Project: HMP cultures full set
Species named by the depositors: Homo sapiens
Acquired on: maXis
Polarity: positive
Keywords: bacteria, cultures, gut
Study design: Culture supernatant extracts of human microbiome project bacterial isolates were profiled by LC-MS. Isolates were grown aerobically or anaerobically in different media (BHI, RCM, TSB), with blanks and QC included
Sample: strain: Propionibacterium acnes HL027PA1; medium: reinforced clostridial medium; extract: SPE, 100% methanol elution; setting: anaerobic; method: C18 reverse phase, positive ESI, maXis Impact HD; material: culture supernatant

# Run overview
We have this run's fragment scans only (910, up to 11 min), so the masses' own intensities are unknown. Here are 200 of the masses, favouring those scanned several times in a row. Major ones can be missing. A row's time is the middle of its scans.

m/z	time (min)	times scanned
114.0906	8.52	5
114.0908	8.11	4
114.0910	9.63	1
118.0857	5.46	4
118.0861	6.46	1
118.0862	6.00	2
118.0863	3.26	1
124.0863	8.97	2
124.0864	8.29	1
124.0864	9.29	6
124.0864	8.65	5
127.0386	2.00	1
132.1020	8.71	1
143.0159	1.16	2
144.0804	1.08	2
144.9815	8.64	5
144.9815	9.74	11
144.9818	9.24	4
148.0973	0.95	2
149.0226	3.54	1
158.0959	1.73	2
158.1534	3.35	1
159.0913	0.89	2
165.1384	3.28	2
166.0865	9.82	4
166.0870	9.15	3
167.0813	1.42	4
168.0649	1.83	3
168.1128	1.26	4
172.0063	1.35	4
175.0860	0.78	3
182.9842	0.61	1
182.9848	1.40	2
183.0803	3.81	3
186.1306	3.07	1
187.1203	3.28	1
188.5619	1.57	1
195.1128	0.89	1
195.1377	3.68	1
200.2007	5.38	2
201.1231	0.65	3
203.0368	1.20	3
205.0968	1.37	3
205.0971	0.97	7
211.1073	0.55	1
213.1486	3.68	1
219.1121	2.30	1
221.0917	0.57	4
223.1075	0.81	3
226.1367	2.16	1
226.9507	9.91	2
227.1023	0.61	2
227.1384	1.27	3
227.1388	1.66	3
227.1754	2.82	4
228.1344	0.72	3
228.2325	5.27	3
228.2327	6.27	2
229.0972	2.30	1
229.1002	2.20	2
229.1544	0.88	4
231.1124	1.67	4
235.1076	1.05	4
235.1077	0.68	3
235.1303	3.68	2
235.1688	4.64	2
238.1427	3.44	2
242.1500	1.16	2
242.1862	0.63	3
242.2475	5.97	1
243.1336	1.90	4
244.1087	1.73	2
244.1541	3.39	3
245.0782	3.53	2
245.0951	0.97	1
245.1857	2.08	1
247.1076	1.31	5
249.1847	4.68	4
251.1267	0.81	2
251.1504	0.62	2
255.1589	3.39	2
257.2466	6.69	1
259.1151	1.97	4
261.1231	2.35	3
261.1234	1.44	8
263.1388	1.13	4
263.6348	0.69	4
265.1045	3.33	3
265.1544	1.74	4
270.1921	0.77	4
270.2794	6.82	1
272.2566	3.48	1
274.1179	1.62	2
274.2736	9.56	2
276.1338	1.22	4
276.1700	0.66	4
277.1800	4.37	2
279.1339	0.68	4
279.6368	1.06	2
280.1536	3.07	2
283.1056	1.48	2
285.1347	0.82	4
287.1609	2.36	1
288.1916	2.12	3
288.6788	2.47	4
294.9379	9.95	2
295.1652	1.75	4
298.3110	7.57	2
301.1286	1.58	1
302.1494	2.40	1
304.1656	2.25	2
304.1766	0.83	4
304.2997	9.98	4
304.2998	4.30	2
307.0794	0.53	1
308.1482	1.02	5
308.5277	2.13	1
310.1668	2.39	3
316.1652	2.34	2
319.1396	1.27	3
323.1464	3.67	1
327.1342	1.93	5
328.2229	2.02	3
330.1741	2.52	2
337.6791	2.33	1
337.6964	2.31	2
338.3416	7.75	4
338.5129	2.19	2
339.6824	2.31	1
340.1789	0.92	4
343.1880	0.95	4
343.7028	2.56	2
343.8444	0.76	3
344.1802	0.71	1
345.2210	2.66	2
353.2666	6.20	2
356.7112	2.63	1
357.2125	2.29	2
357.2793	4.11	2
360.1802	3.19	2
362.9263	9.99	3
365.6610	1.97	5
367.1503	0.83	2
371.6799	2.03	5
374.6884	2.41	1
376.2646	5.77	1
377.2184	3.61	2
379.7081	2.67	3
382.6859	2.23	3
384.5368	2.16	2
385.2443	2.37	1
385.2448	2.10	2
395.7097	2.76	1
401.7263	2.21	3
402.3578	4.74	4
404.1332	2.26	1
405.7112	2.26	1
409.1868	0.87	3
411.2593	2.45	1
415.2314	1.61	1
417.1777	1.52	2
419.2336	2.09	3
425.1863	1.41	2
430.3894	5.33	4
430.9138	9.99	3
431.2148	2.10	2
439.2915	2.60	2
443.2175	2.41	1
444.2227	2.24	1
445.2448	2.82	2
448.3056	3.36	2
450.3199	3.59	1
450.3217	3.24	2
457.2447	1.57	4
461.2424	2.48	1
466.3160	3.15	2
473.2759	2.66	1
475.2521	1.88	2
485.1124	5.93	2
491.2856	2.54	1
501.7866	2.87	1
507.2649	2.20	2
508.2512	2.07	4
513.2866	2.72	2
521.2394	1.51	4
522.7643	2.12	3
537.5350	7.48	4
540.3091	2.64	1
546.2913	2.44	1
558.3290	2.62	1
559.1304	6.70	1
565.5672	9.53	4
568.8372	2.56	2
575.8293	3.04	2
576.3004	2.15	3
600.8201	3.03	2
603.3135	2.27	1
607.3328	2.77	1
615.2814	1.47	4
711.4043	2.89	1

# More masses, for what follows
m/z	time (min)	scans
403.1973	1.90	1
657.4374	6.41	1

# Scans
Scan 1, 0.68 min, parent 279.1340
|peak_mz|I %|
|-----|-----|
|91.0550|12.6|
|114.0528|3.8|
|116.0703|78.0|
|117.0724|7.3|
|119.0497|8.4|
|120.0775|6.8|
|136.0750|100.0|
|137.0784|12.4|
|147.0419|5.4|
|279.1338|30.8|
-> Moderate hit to tyrosyl-proline, NC(Cc1ccc(O)cc1)C(=O)N1CCCC1C(=O)O; C14H18N2O4 as [M+H]+. The formula is firmer than the structure.

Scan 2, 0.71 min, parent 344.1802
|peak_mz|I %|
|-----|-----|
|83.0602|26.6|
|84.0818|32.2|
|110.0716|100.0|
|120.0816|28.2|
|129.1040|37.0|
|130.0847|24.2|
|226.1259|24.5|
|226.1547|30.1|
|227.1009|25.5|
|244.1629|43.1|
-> [M+H]+ of C15H25N3O6; a weak lead is Pro-Glu-Val, CC(C)C(NC(=O)C(CCC(=O)O)NC(=O)C1CCCN1)C(=O)O or something close to it. A better scan would help confirm this.

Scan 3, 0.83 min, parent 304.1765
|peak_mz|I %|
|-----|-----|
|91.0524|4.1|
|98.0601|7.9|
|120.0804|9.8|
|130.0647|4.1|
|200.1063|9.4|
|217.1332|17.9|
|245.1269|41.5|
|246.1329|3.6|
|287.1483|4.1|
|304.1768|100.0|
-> Assigned product ions: 245.1269 C14H17N2O2+, 217.1332 C13H17N2O+, 200.1063 C13H14NO+. Likely N=C(N)NCCCC1NC(=O)C(Cc2ccccc2)NC1=O or a close isomer (C15H21N5O2, [M+H]+).

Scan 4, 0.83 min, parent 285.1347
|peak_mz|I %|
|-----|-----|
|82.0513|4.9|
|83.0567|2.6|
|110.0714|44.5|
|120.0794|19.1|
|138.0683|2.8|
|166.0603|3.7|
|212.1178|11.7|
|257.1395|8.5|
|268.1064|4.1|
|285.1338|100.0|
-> Assigned ions: 268.1064 C15H14N3O2+, 257.1395 C14H17N4O+, 212.1178 C13H14N3+, 166.0603 C7H8N3O2+, 110.0714 C5H8N3+. [M+H]+ of C15H16N4O2; a weak lead is CYCLO(-HIS-PHE), O=C1NC(Cc2cnc[nH]2)C(=O)NC1Cc1ccccc1 or something close to it. Class: Carboxylic acids and derivatives.

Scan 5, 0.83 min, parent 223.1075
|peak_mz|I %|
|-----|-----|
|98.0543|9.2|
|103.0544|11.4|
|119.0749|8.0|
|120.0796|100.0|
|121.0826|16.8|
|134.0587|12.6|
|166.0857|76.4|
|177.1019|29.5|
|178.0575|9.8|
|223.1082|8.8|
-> Likely Glycyl-phenylalanine, NCC(=O)NC(Cc1ccccc1)C(=O)O or a close isomer (C11H14N2O3, [M+H]+). A better scan would help confirm this.

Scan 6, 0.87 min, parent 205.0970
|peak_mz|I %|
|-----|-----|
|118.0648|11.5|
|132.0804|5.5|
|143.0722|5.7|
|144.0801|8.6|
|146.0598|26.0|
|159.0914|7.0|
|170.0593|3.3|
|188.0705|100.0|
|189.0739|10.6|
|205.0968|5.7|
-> Peaks explained: 188.0705 C11H10NO2+, 146.0598 C9H8NO+. C11H12N2O2, seen as [M+H]+. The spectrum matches Tryptophan, NC(Cc1c[nH]c2ccccc12)C(=O)O (MSI level 2). The isomer O=C(O)CNCc1c[nH]c2ccccc12 fits about as well.

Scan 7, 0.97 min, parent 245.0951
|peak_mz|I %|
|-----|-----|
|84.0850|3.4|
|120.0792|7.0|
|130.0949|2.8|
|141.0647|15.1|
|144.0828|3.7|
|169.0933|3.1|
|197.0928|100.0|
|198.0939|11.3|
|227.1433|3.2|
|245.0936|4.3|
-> Fragment formulas: 197.0928 C9H13N2O3+, 141.0647 C6H9N2O2+. [M+H]+ of C10H16N2O3S; a weak lead is CSCCC1NC(=O)C2CC(O)CN2C1=O or something close to it. Class: Carboxylic acids and derivatives.

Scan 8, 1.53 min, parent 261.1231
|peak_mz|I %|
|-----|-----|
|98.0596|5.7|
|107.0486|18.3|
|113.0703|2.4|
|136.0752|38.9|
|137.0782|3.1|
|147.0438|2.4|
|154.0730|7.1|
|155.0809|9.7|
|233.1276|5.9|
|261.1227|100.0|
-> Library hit: cyclo(tyrosyl-prolyl); C14H16N2O3; [M+H]+; O=C1C(Cc2ccc(O)cc2)N=C(O)C2CCCN12.

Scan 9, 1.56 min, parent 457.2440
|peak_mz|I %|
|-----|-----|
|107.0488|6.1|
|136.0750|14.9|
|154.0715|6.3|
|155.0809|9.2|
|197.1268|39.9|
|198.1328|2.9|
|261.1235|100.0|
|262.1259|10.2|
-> Fragments: 261.1235 C14H17N2O3+, 197.1268 C10H17N2O2+, 136.0750 C8H10NO+. [M+H]+ of C24H32N4O5; a weak lead is Mabetailiamide, CC(C)C1NC(=O)C2CCCN2C(=O)C(Cc2ccc(O)cc2)NC(=O)C2CCCN2C1=O or something close to it.

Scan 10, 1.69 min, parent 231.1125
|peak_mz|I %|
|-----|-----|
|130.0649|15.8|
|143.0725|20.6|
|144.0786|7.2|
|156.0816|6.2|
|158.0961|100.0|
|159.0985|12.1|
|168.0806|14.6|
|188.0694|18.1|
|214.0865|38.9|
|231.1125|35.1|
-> Fragments: 214.0865 C13H12NO2+, 188.0694 C11H10NO2+, 158.0961 C11H12N+, 130.0649 C9H8N+. [M+H]+, C13H14N2O2, CC1NC(C(=O)O)Cc2c1[nH]c1ccccc21, Tetrahydroharman-3-carboxylic acid [level 2]

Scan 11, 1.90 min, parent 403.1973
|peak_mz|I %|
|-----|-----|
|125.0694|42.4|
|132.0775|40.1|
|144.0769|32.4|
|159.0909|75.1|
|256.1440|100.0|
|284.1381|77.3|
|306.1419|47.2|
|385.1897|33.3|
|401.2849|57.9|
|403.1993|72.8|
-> Assigned ions: 284.1381 C16H18N3O2+, 256.1440 C15H18N3O+. [M+H]+ of C20H26N4O5; a weak lead is CC(O)C(NC(=O)C(Cc1c[nH]c2ccccc12)NC(=O)C1CCCN1)C(=O)O or something close to it.

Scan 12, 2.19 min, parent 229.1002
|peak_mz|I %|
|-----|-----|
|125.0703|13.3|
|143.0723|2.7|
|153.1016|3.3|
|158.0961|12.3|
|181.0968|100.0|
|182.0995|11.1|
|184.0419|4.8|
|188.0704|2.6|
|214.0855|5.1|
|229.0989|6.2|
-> Peaks explained: 181.0968 C9H13N2O2+, 125.0703 C6H9N2O+. [M+H]+ of C10H16N2O2S; a weak lead is cyclo(methionylpropyl), CSCCC1NC(=O)C2CCCN2C1=O or something close to it.

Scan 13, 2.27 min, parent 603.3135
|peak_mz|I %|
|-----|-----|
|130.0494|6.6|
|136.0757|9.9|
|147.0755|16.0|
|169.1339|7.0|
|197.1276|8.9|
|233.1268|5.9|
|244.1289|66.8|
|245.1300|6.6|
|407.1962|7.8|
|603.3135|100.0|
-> Fragment formulas: 244.1289 C10H18N3O4+, 197.1276 C10H17N2O2+, 147.0755 C5H11N2O3+, 136.0757 C8H10NO+. Likely CC(C)C(N)C(=O)N1CCCC1C(=O)NC(Cc1ccc(O)cc1)C(=O)N1CCCC1C(=O)NC(CCC(N)=O)C(=O)O or a close isomer (C29H42N6O8, [M+H]+). Class: Polypeptides.

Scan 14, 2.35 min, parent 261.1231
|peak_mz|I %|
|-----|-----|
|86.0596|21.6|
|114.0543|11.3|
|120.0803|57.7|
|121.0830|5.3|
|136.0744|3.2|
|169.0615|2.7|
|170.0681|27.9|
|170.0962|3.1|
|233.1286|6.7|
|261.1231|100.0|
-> The precursor loses CO (carbon monoxide) to 233.1286. C14H16N2O3, [M+H]+: cyclo(Phe-4-Hyp) or an isomer (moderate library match). O=C1NC(Cc2ccccc2)C(=O)N2CC(O)CC12

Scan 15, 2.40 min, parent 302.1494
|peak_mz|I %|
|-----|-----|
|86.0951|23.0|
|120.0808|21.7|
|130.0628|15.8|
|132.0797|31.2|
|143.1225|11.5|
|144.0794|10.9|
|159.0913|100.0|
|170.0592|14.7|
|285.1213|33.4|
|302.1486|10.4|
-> Peaks explained: 285.1213 C16H17N2O3+, 159.0913 C10H11N2+, 132.0797 C9H10N+, 86.0951 C5H12N+. Likely trp-pro, NC(Cc1c[nH]c2ccccc12)C(=O)N1CCCC1C(=O)O or a close isomer (C16H19N3O3, [M+H]+).

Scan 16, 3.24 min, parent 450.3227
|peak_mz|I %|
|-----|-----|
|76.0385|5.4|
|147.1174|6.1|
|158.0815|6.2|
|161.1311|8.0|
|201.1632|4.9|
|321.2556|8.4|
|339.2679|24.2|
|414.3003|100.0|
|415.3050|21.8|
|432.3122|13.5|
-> Peaks explained: 432.3122 C26H42NO4+, 414.3003 C26H40NO3+, 339.2679 C24H35O+, 321.2556 C24H33+. Formula C26H43NO5, ion [M+H]+. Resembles Glycoursodeoxycholic acid (N(CC(=O)O)C(=O)CCC(C)C1CCC2C3C(O)CC4CC(O)CCC4(C)C3CCC12C) but not peak for peak; possibly an isomer. The isomer glycodeoxycholic acid (CC(CCC(=O)NCC(=O)O)C1CCC2C3CCC4CC(O)CCC4(C)C3CC(O)C12C) fits about as well.

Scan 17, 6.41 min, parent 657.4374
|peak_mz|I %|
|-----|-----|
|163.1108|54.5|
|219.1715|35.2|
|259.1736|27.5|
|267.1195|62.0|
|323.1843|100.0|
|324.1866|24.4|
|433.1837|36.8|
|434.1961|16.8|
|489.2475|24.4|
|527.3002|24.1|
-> Peaks explained: 489.2475 C27H37O8+, 433.1837 C23H29O8+, 323.1843 C18H27O5+, 163.1108 C11H15O+. Tentatively CC(C)(C)c1cc(CCC(=O)OCC(CO)(CO)COC(=O)CCc2cc(C(C)(C)C)c(O)c(C(C)(C)C)c2)cc(C(C)(C)C)c1O (C39H60O8, [M+H]+).
Possible structures for C39H60O8 [M+H]+ (probability): CC(C)(C)c1cc(CCC(=O)OCC(CO)(CO)COC(=O)CCc2cc(C(C)(C)C)c(O)c(C(C)(C)C)c2)cc(C(C)(C)C)c1O, p=60%; CC(C)(C)c1cc(CCC(=O)OCC(C)(COC(=O)CCc2cc(C(C)(C)C)c(O)c(C(C)(C)C)c2)C(O)O)cc(C(C)(C)C)c1O, p=7%; other, p=33%

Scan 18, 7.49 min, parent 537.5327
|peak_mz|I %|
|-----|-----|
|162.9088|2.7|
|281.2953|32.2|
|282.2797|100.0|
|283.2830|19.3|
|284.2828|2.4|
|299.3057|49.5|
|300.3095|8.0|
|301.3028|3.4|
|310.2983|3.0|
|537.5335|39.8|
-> Assigned ions: 299.3057 C18H39N2O+, 282.2797 C18H36NO+, 281.2953 C18H37N2+. [M+H]+ of C34H68N2O2; a weak lead is N-[2-(hexadecanoylamino)ethyl]hexadecanamide, CCCCCCCCCCCCCCCC(=O)NCCNC(=O)CCCCCCCCCCCCCCC or something close to it.

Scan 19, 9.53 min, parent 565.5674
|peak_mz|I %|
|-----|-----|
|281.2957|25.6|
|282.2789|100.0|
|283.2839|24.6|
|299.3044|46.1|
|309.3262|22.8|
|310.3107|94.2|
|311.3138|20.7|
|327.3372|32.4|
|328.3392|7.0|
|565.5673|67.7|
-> Fragment formulas: 327.3372 C20H43N2O+, 310.3107 C20H40NO+, 299.3044 C18H39N2O+, 282.2789 C18H36NO+. Likely N-[2-(hexadecanoylamino)ethyl]octadecanamide, CCCCCCCCCCCCCCCCCC(=O)NCCNC(=O)CCCCCCCCCCCCCCC or a close isomer (C36H72N2O2, [M+H]+).

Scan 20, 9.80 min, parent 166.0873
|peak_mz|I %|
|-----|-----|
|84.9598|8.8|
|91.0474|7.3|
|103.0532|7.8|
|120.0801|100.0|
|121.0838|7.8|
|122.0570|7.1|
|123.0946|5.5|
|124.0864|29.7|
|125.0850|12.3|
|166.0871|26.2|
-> Likely Phenylalanine, NC(Cc1ccccc1)C(=O)O (C9H11NO2, [M+H]+).
Possible structures for C9H11NO2 [M+H]+ (probability): Phenylalanine, NC(Cc1ccccc1)C(=O)O, p=88%; other, p=12%

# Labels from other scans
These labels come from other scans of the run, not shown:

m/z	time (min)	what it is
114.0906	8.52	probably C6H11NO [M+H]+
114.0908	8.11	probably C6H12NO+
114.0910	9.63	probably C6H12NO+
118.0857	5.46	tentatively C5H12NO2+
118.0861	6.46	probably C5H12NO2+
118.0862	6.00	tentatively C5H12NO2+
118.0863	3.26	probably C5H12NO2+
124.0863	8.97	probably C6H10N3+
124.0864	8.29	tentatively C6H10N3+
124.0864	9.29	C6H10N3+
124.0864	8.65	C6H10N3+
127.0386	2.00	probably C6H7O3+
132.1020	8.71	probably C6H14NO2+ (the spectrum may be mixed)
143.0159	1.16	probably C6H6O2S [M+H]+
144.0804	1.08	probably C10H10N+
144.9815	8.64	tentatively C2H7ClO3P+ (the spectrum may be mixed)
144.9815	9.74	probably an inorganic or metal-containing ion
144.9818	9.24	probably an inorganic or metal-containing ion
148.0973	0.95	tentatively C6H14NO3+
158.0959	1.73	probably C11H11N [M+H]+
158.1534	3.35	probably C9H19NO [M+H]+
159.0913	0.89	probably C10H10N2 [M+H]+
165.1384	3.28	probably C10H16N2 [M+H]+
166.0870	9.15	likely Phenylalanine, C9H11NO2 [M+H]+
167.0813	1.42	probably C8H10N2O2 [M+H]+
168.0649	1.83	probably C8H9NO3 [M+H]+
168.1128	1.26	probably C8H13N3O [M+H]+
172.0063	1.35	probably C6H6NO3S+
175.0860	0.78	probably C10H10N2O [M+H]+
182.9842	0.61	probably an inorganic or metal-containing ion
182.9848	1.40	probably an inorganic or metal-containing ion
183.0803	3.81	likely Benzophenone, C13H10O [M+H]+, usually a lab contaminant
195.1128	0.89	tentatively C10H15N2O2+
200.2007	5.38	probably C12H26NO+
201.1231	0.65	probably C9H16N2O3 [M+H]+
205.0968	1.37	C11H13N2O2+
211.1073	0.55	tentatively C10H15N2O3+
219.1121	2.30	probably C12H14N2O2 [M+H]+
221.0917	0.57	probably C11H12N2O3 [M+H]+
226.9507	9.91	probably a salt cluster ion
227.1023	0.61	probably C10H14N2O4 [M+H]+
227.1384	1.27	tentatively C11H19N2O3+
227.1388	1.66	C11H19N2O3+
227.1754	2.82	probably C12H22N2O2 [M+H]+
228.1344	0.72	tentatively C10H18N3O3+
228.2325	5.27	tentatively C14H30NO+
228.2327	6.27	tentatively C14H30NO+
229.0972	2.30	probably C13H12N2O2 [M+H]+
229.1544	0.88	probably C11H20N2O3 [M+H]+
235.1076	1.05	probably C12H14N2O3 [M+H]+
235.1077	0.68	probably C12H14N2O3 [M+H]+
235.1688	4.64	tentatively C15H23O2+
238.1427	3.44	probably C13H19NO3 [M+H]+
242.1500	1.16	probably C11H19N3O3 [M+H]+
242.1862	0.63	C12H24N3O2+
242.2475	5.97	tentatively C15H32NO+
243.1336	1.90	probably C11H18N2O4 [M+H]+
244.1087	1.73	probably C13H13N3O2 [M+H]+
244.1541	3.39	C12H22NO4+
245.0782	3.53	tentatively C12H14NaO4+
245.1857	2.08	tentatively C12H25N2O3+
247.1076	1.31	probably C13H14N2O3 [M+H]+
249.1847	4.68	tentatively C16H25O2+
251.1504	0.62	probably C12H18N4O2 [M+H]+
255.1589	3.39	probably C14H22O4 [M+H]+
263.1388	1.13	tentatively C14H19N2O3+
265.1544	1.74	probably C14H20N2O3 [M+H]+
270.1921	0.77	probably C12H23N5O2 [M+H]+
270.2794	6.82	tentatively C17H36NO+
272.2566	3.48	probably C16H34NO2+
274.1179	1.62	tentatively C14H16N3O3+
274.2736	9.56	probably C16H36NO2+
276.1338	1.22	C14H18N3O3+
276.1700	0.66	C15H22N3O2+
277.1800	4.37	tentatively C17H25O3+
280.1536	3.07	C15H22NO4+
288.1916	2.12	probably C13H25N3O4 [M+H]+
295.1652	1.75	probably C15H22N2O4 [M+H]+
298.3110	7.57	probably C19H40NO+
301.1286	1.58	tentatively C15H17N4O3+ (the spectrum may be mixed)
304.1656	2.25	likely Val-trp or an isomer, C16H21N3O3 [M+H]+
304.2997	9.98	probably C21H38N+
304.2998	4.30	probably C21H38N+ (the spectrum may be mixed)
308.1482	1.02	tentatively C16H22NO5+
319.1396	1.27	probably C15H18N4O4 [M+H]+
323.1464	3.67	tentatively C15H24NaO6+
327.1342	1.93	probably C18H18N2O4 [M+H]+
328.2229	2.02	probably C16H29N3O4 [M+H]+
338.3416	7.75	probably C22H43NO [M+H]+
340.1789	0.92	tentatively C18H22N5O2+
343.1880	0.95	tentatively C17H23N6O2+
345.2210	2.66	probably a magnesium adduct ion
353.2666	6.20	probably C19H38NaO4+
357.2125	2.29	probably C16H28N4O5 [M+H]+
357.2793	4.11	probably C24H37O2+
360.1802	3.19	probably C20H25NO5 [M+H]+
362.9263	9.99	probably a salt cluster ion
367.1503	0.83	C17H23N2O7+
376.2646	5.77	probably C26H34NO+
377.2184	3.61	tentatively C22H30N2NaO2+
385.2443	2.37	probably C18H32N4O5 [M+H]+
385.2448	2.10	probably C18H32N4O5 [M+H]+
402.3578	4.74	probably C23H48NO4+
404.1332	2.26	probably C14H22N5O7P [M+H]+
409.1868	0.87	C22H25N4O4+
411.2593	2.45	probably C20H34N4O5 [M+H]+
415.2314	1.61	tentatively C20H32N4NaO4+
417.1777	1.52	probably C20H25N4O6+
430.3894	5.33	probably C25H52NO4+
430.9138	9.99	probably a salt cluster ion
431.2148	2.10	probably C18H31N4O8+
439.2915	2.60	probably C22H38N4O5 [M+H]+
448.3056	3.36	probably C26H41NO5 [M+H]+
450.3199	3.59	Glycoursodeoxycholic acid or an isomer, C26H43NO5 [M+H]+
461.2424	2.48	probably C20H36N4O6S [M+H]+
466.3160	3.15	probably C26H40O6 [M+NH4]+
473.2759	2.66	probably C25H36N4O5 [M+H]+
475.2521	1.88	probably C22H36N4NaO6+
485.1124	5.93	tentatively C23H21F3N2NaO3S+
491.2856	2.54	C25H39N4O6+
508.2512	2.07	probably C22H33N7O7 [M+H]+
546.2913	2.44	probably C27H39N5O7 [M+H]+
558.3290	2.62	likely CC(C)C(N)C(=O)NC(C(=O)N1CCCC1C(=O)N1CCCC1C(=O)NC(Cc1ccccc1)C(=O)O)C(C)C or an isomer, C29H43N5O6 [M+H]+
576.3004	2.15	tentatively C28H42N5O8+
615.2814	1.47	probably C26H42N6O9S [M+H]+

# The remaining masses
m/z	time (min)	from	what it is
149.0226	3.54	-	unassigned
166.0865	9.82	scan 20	likely Phenylalanine, C9H11NO2 [M+H]+
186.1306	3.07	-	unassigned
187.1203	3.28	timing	probably [M+Na]+ of the molecule that gives 165.1384 (C10H16N2)
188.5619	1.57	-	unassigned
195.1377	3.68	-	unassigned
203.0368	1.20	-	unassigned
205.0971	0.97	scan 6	putatively Tryptophan or an isomer, C11H12N2O2 [M+H]+
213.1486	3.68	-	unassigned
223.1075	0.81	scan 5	likely Glycyl-phenylalanine or an isomer, C11H14N2O3 [M+H]+
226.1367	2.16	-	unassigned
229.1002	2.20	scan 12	tentatively cyclo(methionylpropyl) or an isomer, C10H16N2O2S [M+H]+
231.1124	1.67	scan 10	putatively Tetrahydroharman-3-carboxylic acid, C13H14N2O2 [M+H]+
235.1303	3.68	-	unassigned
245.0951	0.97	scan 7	tentatively CSCCC1NC(=O)C2CC(O)CN2C1=O or an isomer, C10H16N2O3S [M+H]+
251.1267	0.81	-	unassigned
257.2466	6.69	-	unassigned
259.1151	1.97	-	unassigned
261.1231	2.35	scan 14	tentatively cyclo(Phe-4-Hyp) or an isomer, C14H16N2O3 [M+H]+
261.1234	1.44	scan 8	putatively cyclo(tyrosyl-prolyl), C14H16N2O3 [M+H]+
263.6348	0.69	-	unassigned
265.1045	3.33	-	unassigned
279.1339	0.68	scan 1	tentatively tyrosyl-proline or an isomer, C14H18N2O4 [M+H]+
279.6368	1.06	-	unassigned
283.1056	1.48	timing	probably [M+Na]+ of the molecule that gives 261.1234 (putatively cyclo(tyrosyl-prolyl))
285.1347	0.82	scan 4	tentatively CYCLO(-HIS-PHE) or an isomer, C15H16N4O2 [M+H]+
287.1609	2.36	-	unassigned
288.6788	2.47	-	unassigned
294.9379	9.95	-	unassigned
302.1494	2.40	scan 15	likely trp-pro or an isomer, C16H19N3O3 [M+H]+
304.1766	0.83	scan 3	likely N=C(N)NCCCC1NC(=O)C(Cc2ccccc2)NC1=O or an isomer, C15H21N5O2 [M+H]+
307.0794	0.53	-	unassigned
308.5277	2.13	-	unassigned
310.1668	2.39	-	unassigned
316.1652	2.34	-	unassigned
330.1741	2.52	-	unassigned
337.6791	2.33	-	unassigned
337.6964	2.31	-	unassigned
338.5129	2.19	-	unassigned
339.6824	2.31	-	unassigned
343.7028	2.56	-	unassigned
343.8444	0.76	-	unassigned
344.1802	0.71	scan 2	tentatively Pro-Glu-Val or an isomer, C15H25N3O6 [M+H]+
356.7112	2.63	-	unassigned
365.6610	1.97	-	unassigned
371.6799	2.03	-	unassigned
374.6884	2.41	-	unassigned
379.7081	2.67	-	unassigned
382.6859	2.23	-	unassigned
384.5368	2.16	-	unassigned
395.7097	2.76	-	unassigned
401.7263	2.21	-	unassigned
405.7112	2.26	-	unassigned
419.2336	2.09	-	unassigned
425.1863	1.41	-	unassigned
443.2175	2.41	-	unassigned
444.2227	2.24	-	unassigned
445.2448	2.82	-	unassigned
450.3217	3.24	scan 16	tentatively Glycoursodeoxycholic acid or an isomer, C26H43NO5 [M+H]+
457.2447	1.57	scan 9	tentatively Mabetailiamide or an isomer, C24H32N4O5 [M+H]+
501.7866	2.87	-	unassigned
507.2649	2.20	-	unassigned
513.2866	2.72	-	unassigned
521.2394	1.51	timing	probably [2M+H]+ of the molecule that gives 261.1234 (putatively cyclo(tyrosyl-prolyl))
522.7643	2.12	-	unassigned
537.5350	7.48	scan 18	tentatively N-[2-(hexadecanoylamino)ethyl]hexadecanamide or an isomer, C34H68N2O2 [M+H]+, usually a lab contaminant
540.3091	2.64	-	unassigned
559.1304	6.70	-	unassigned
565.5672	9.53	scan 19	likely N-[2-(hexadecanoylamino)ethyl]octadecanamide or an isomer, C36H72N2O2 [M+H]+, usually a lab contaminant
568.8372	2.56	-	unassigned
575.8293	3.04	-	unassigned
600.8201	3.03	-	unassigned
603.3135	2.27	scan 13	likely CC(C)C(N)C(=O)N1CCCC1C(=O)NC(Cc1ccc(O)cc1)C(=O)N1CCCC1C(=O)NC(CCC(N)=O)C(=O)O or an isomer, C29H42N6O8 [M+H]+
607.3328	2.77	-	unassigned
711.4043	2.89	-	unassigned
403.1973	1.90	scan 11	tentatively CC(O)C(NC(=O)C(Cc1c[nH]c2ccccc12)NC(=O)C1CCCN1)C(=O)O or an isomer, C20H26N4O5 [M+H]+
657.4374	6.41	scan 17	tentatively CC(C)(C)c1cc(CCC(=O)OCC(CO)(CO)COC(=O)CCc2cc(C(C)(C)C)c(O)c(C(C)(C)C)c2)cc(C(C)(C)C)c1O, C39H60O8 [M+H]+, usually a lab contaminant

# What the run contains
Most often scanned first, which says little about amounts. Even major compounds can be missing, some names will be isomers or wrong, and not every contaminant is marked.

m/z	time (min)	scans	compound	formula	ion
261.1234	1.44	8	putatively cyclo(tyrosyl-prolyl)	C14H16N2O3	[M+H]+
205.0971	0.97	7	putatively Tryptophan or an isomer	C11H12N2O2	[M+H]+
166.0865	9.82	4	likely Phenylalanine	C9H11NO2	[M+H]+
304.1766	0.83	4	likely N=C(N)NCCCC1NC(=O)C(Cc2ccccc2)NC1=O or an isomer	C15H21N5O2	[M+H]+
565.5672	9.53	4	likely N-[2-(hexadecanoylamino)ethyl]octadecanamide or an isomer, usually a lab contaminant	C36H72N2O2	[M+H]+
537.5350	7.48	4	tentatively N-[2-(hexadecanoylamino)ethyl]hexadecanamide or an isomer, usually a lab contaminant	C34H68N2O2	[M+H]+
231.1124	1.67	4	putatively Tetrahydroharman-3-carboxylic acid	C13H14N2O2	[M+H]+
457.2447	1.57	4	tentatively Mabetailiamide or an isomer	C24H32N4O5	[M+H]+
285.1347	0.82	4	tentatively CYCLO(-HIS-PHE) or an isomer	C15H16N4O2	[M+H]+
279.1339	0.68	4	tentatively tyrosyl-proline or an isomer	C14H18N2O4	[M+H]+
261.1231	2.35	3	tentatively cyclo(Phe-4-Hyp) or an isomer	C14H16N2O3	[M+H]+
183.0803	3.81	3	likely Benzophenone, usually a lab contaminant	C13H10O	[M+H]+
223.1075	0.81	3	likely Glycyl-phenylalanine or an isomer	C11H14N2O3	[M+H]+
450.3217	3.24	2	tentatively Glycoursodeoxycholic acid or an isomer	C26H43NO5	[M+H]+
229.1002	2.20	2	tentatively cyclo(methionylpropyl) or an isomer	C10H16N2O2S	[M+H]+
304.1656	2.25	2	likely Val-trp or an isomer	C16H21N3O3	[M+H]+
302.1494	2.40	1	likely trp-pro or an isomer	C16H19N3O3	[M+H]+
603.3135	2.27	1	likely CC(C)C(N)C(=O)N1CCCC1C(=O)NC(Cc1ccc(O)cc1)C(=O)N1CCCC1C(=O)NC(CCC(N)=O)C(=O)O or an isomer	C29H42N6O8	[M+H]+
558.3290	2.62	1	likely CC(C)C(N)C(=O)NC(C(=O)N1CCCC1C(=O)N1CCCC1C(=O)NC(Cc1ccccc1)C(=O)O)C(C)C or an isomer	C29H43N5O6	[M+H]+
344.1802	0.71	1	tentatively Pro-Glu-Val or an isomer	C15H25N3O6	[M+H]+
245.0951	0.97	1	tentatively CSCCC1NC(=O)C2CC(O)CN2C1=O or an isomer	C10H16N2O3S	[M+H]+
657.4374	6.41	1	tentatively CC(C)(C)c1cc(CCC(=O)OCC(CO)(CO)COC(=O)CCc2cc(C(C)(C)C)c(O)c(C(C)(C)C)c2)cc(C(C)(C)C)c1O, usually a lab contaminant	C39H60O8	[M+H]+
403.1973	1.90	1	tentatively CC(O)C(NC(=O)C(Cc1c[nH]c2ccccc12)NC(=O)C1CCCN1)C(=O)O or an isomer	C20H26N4O5	[M+H]+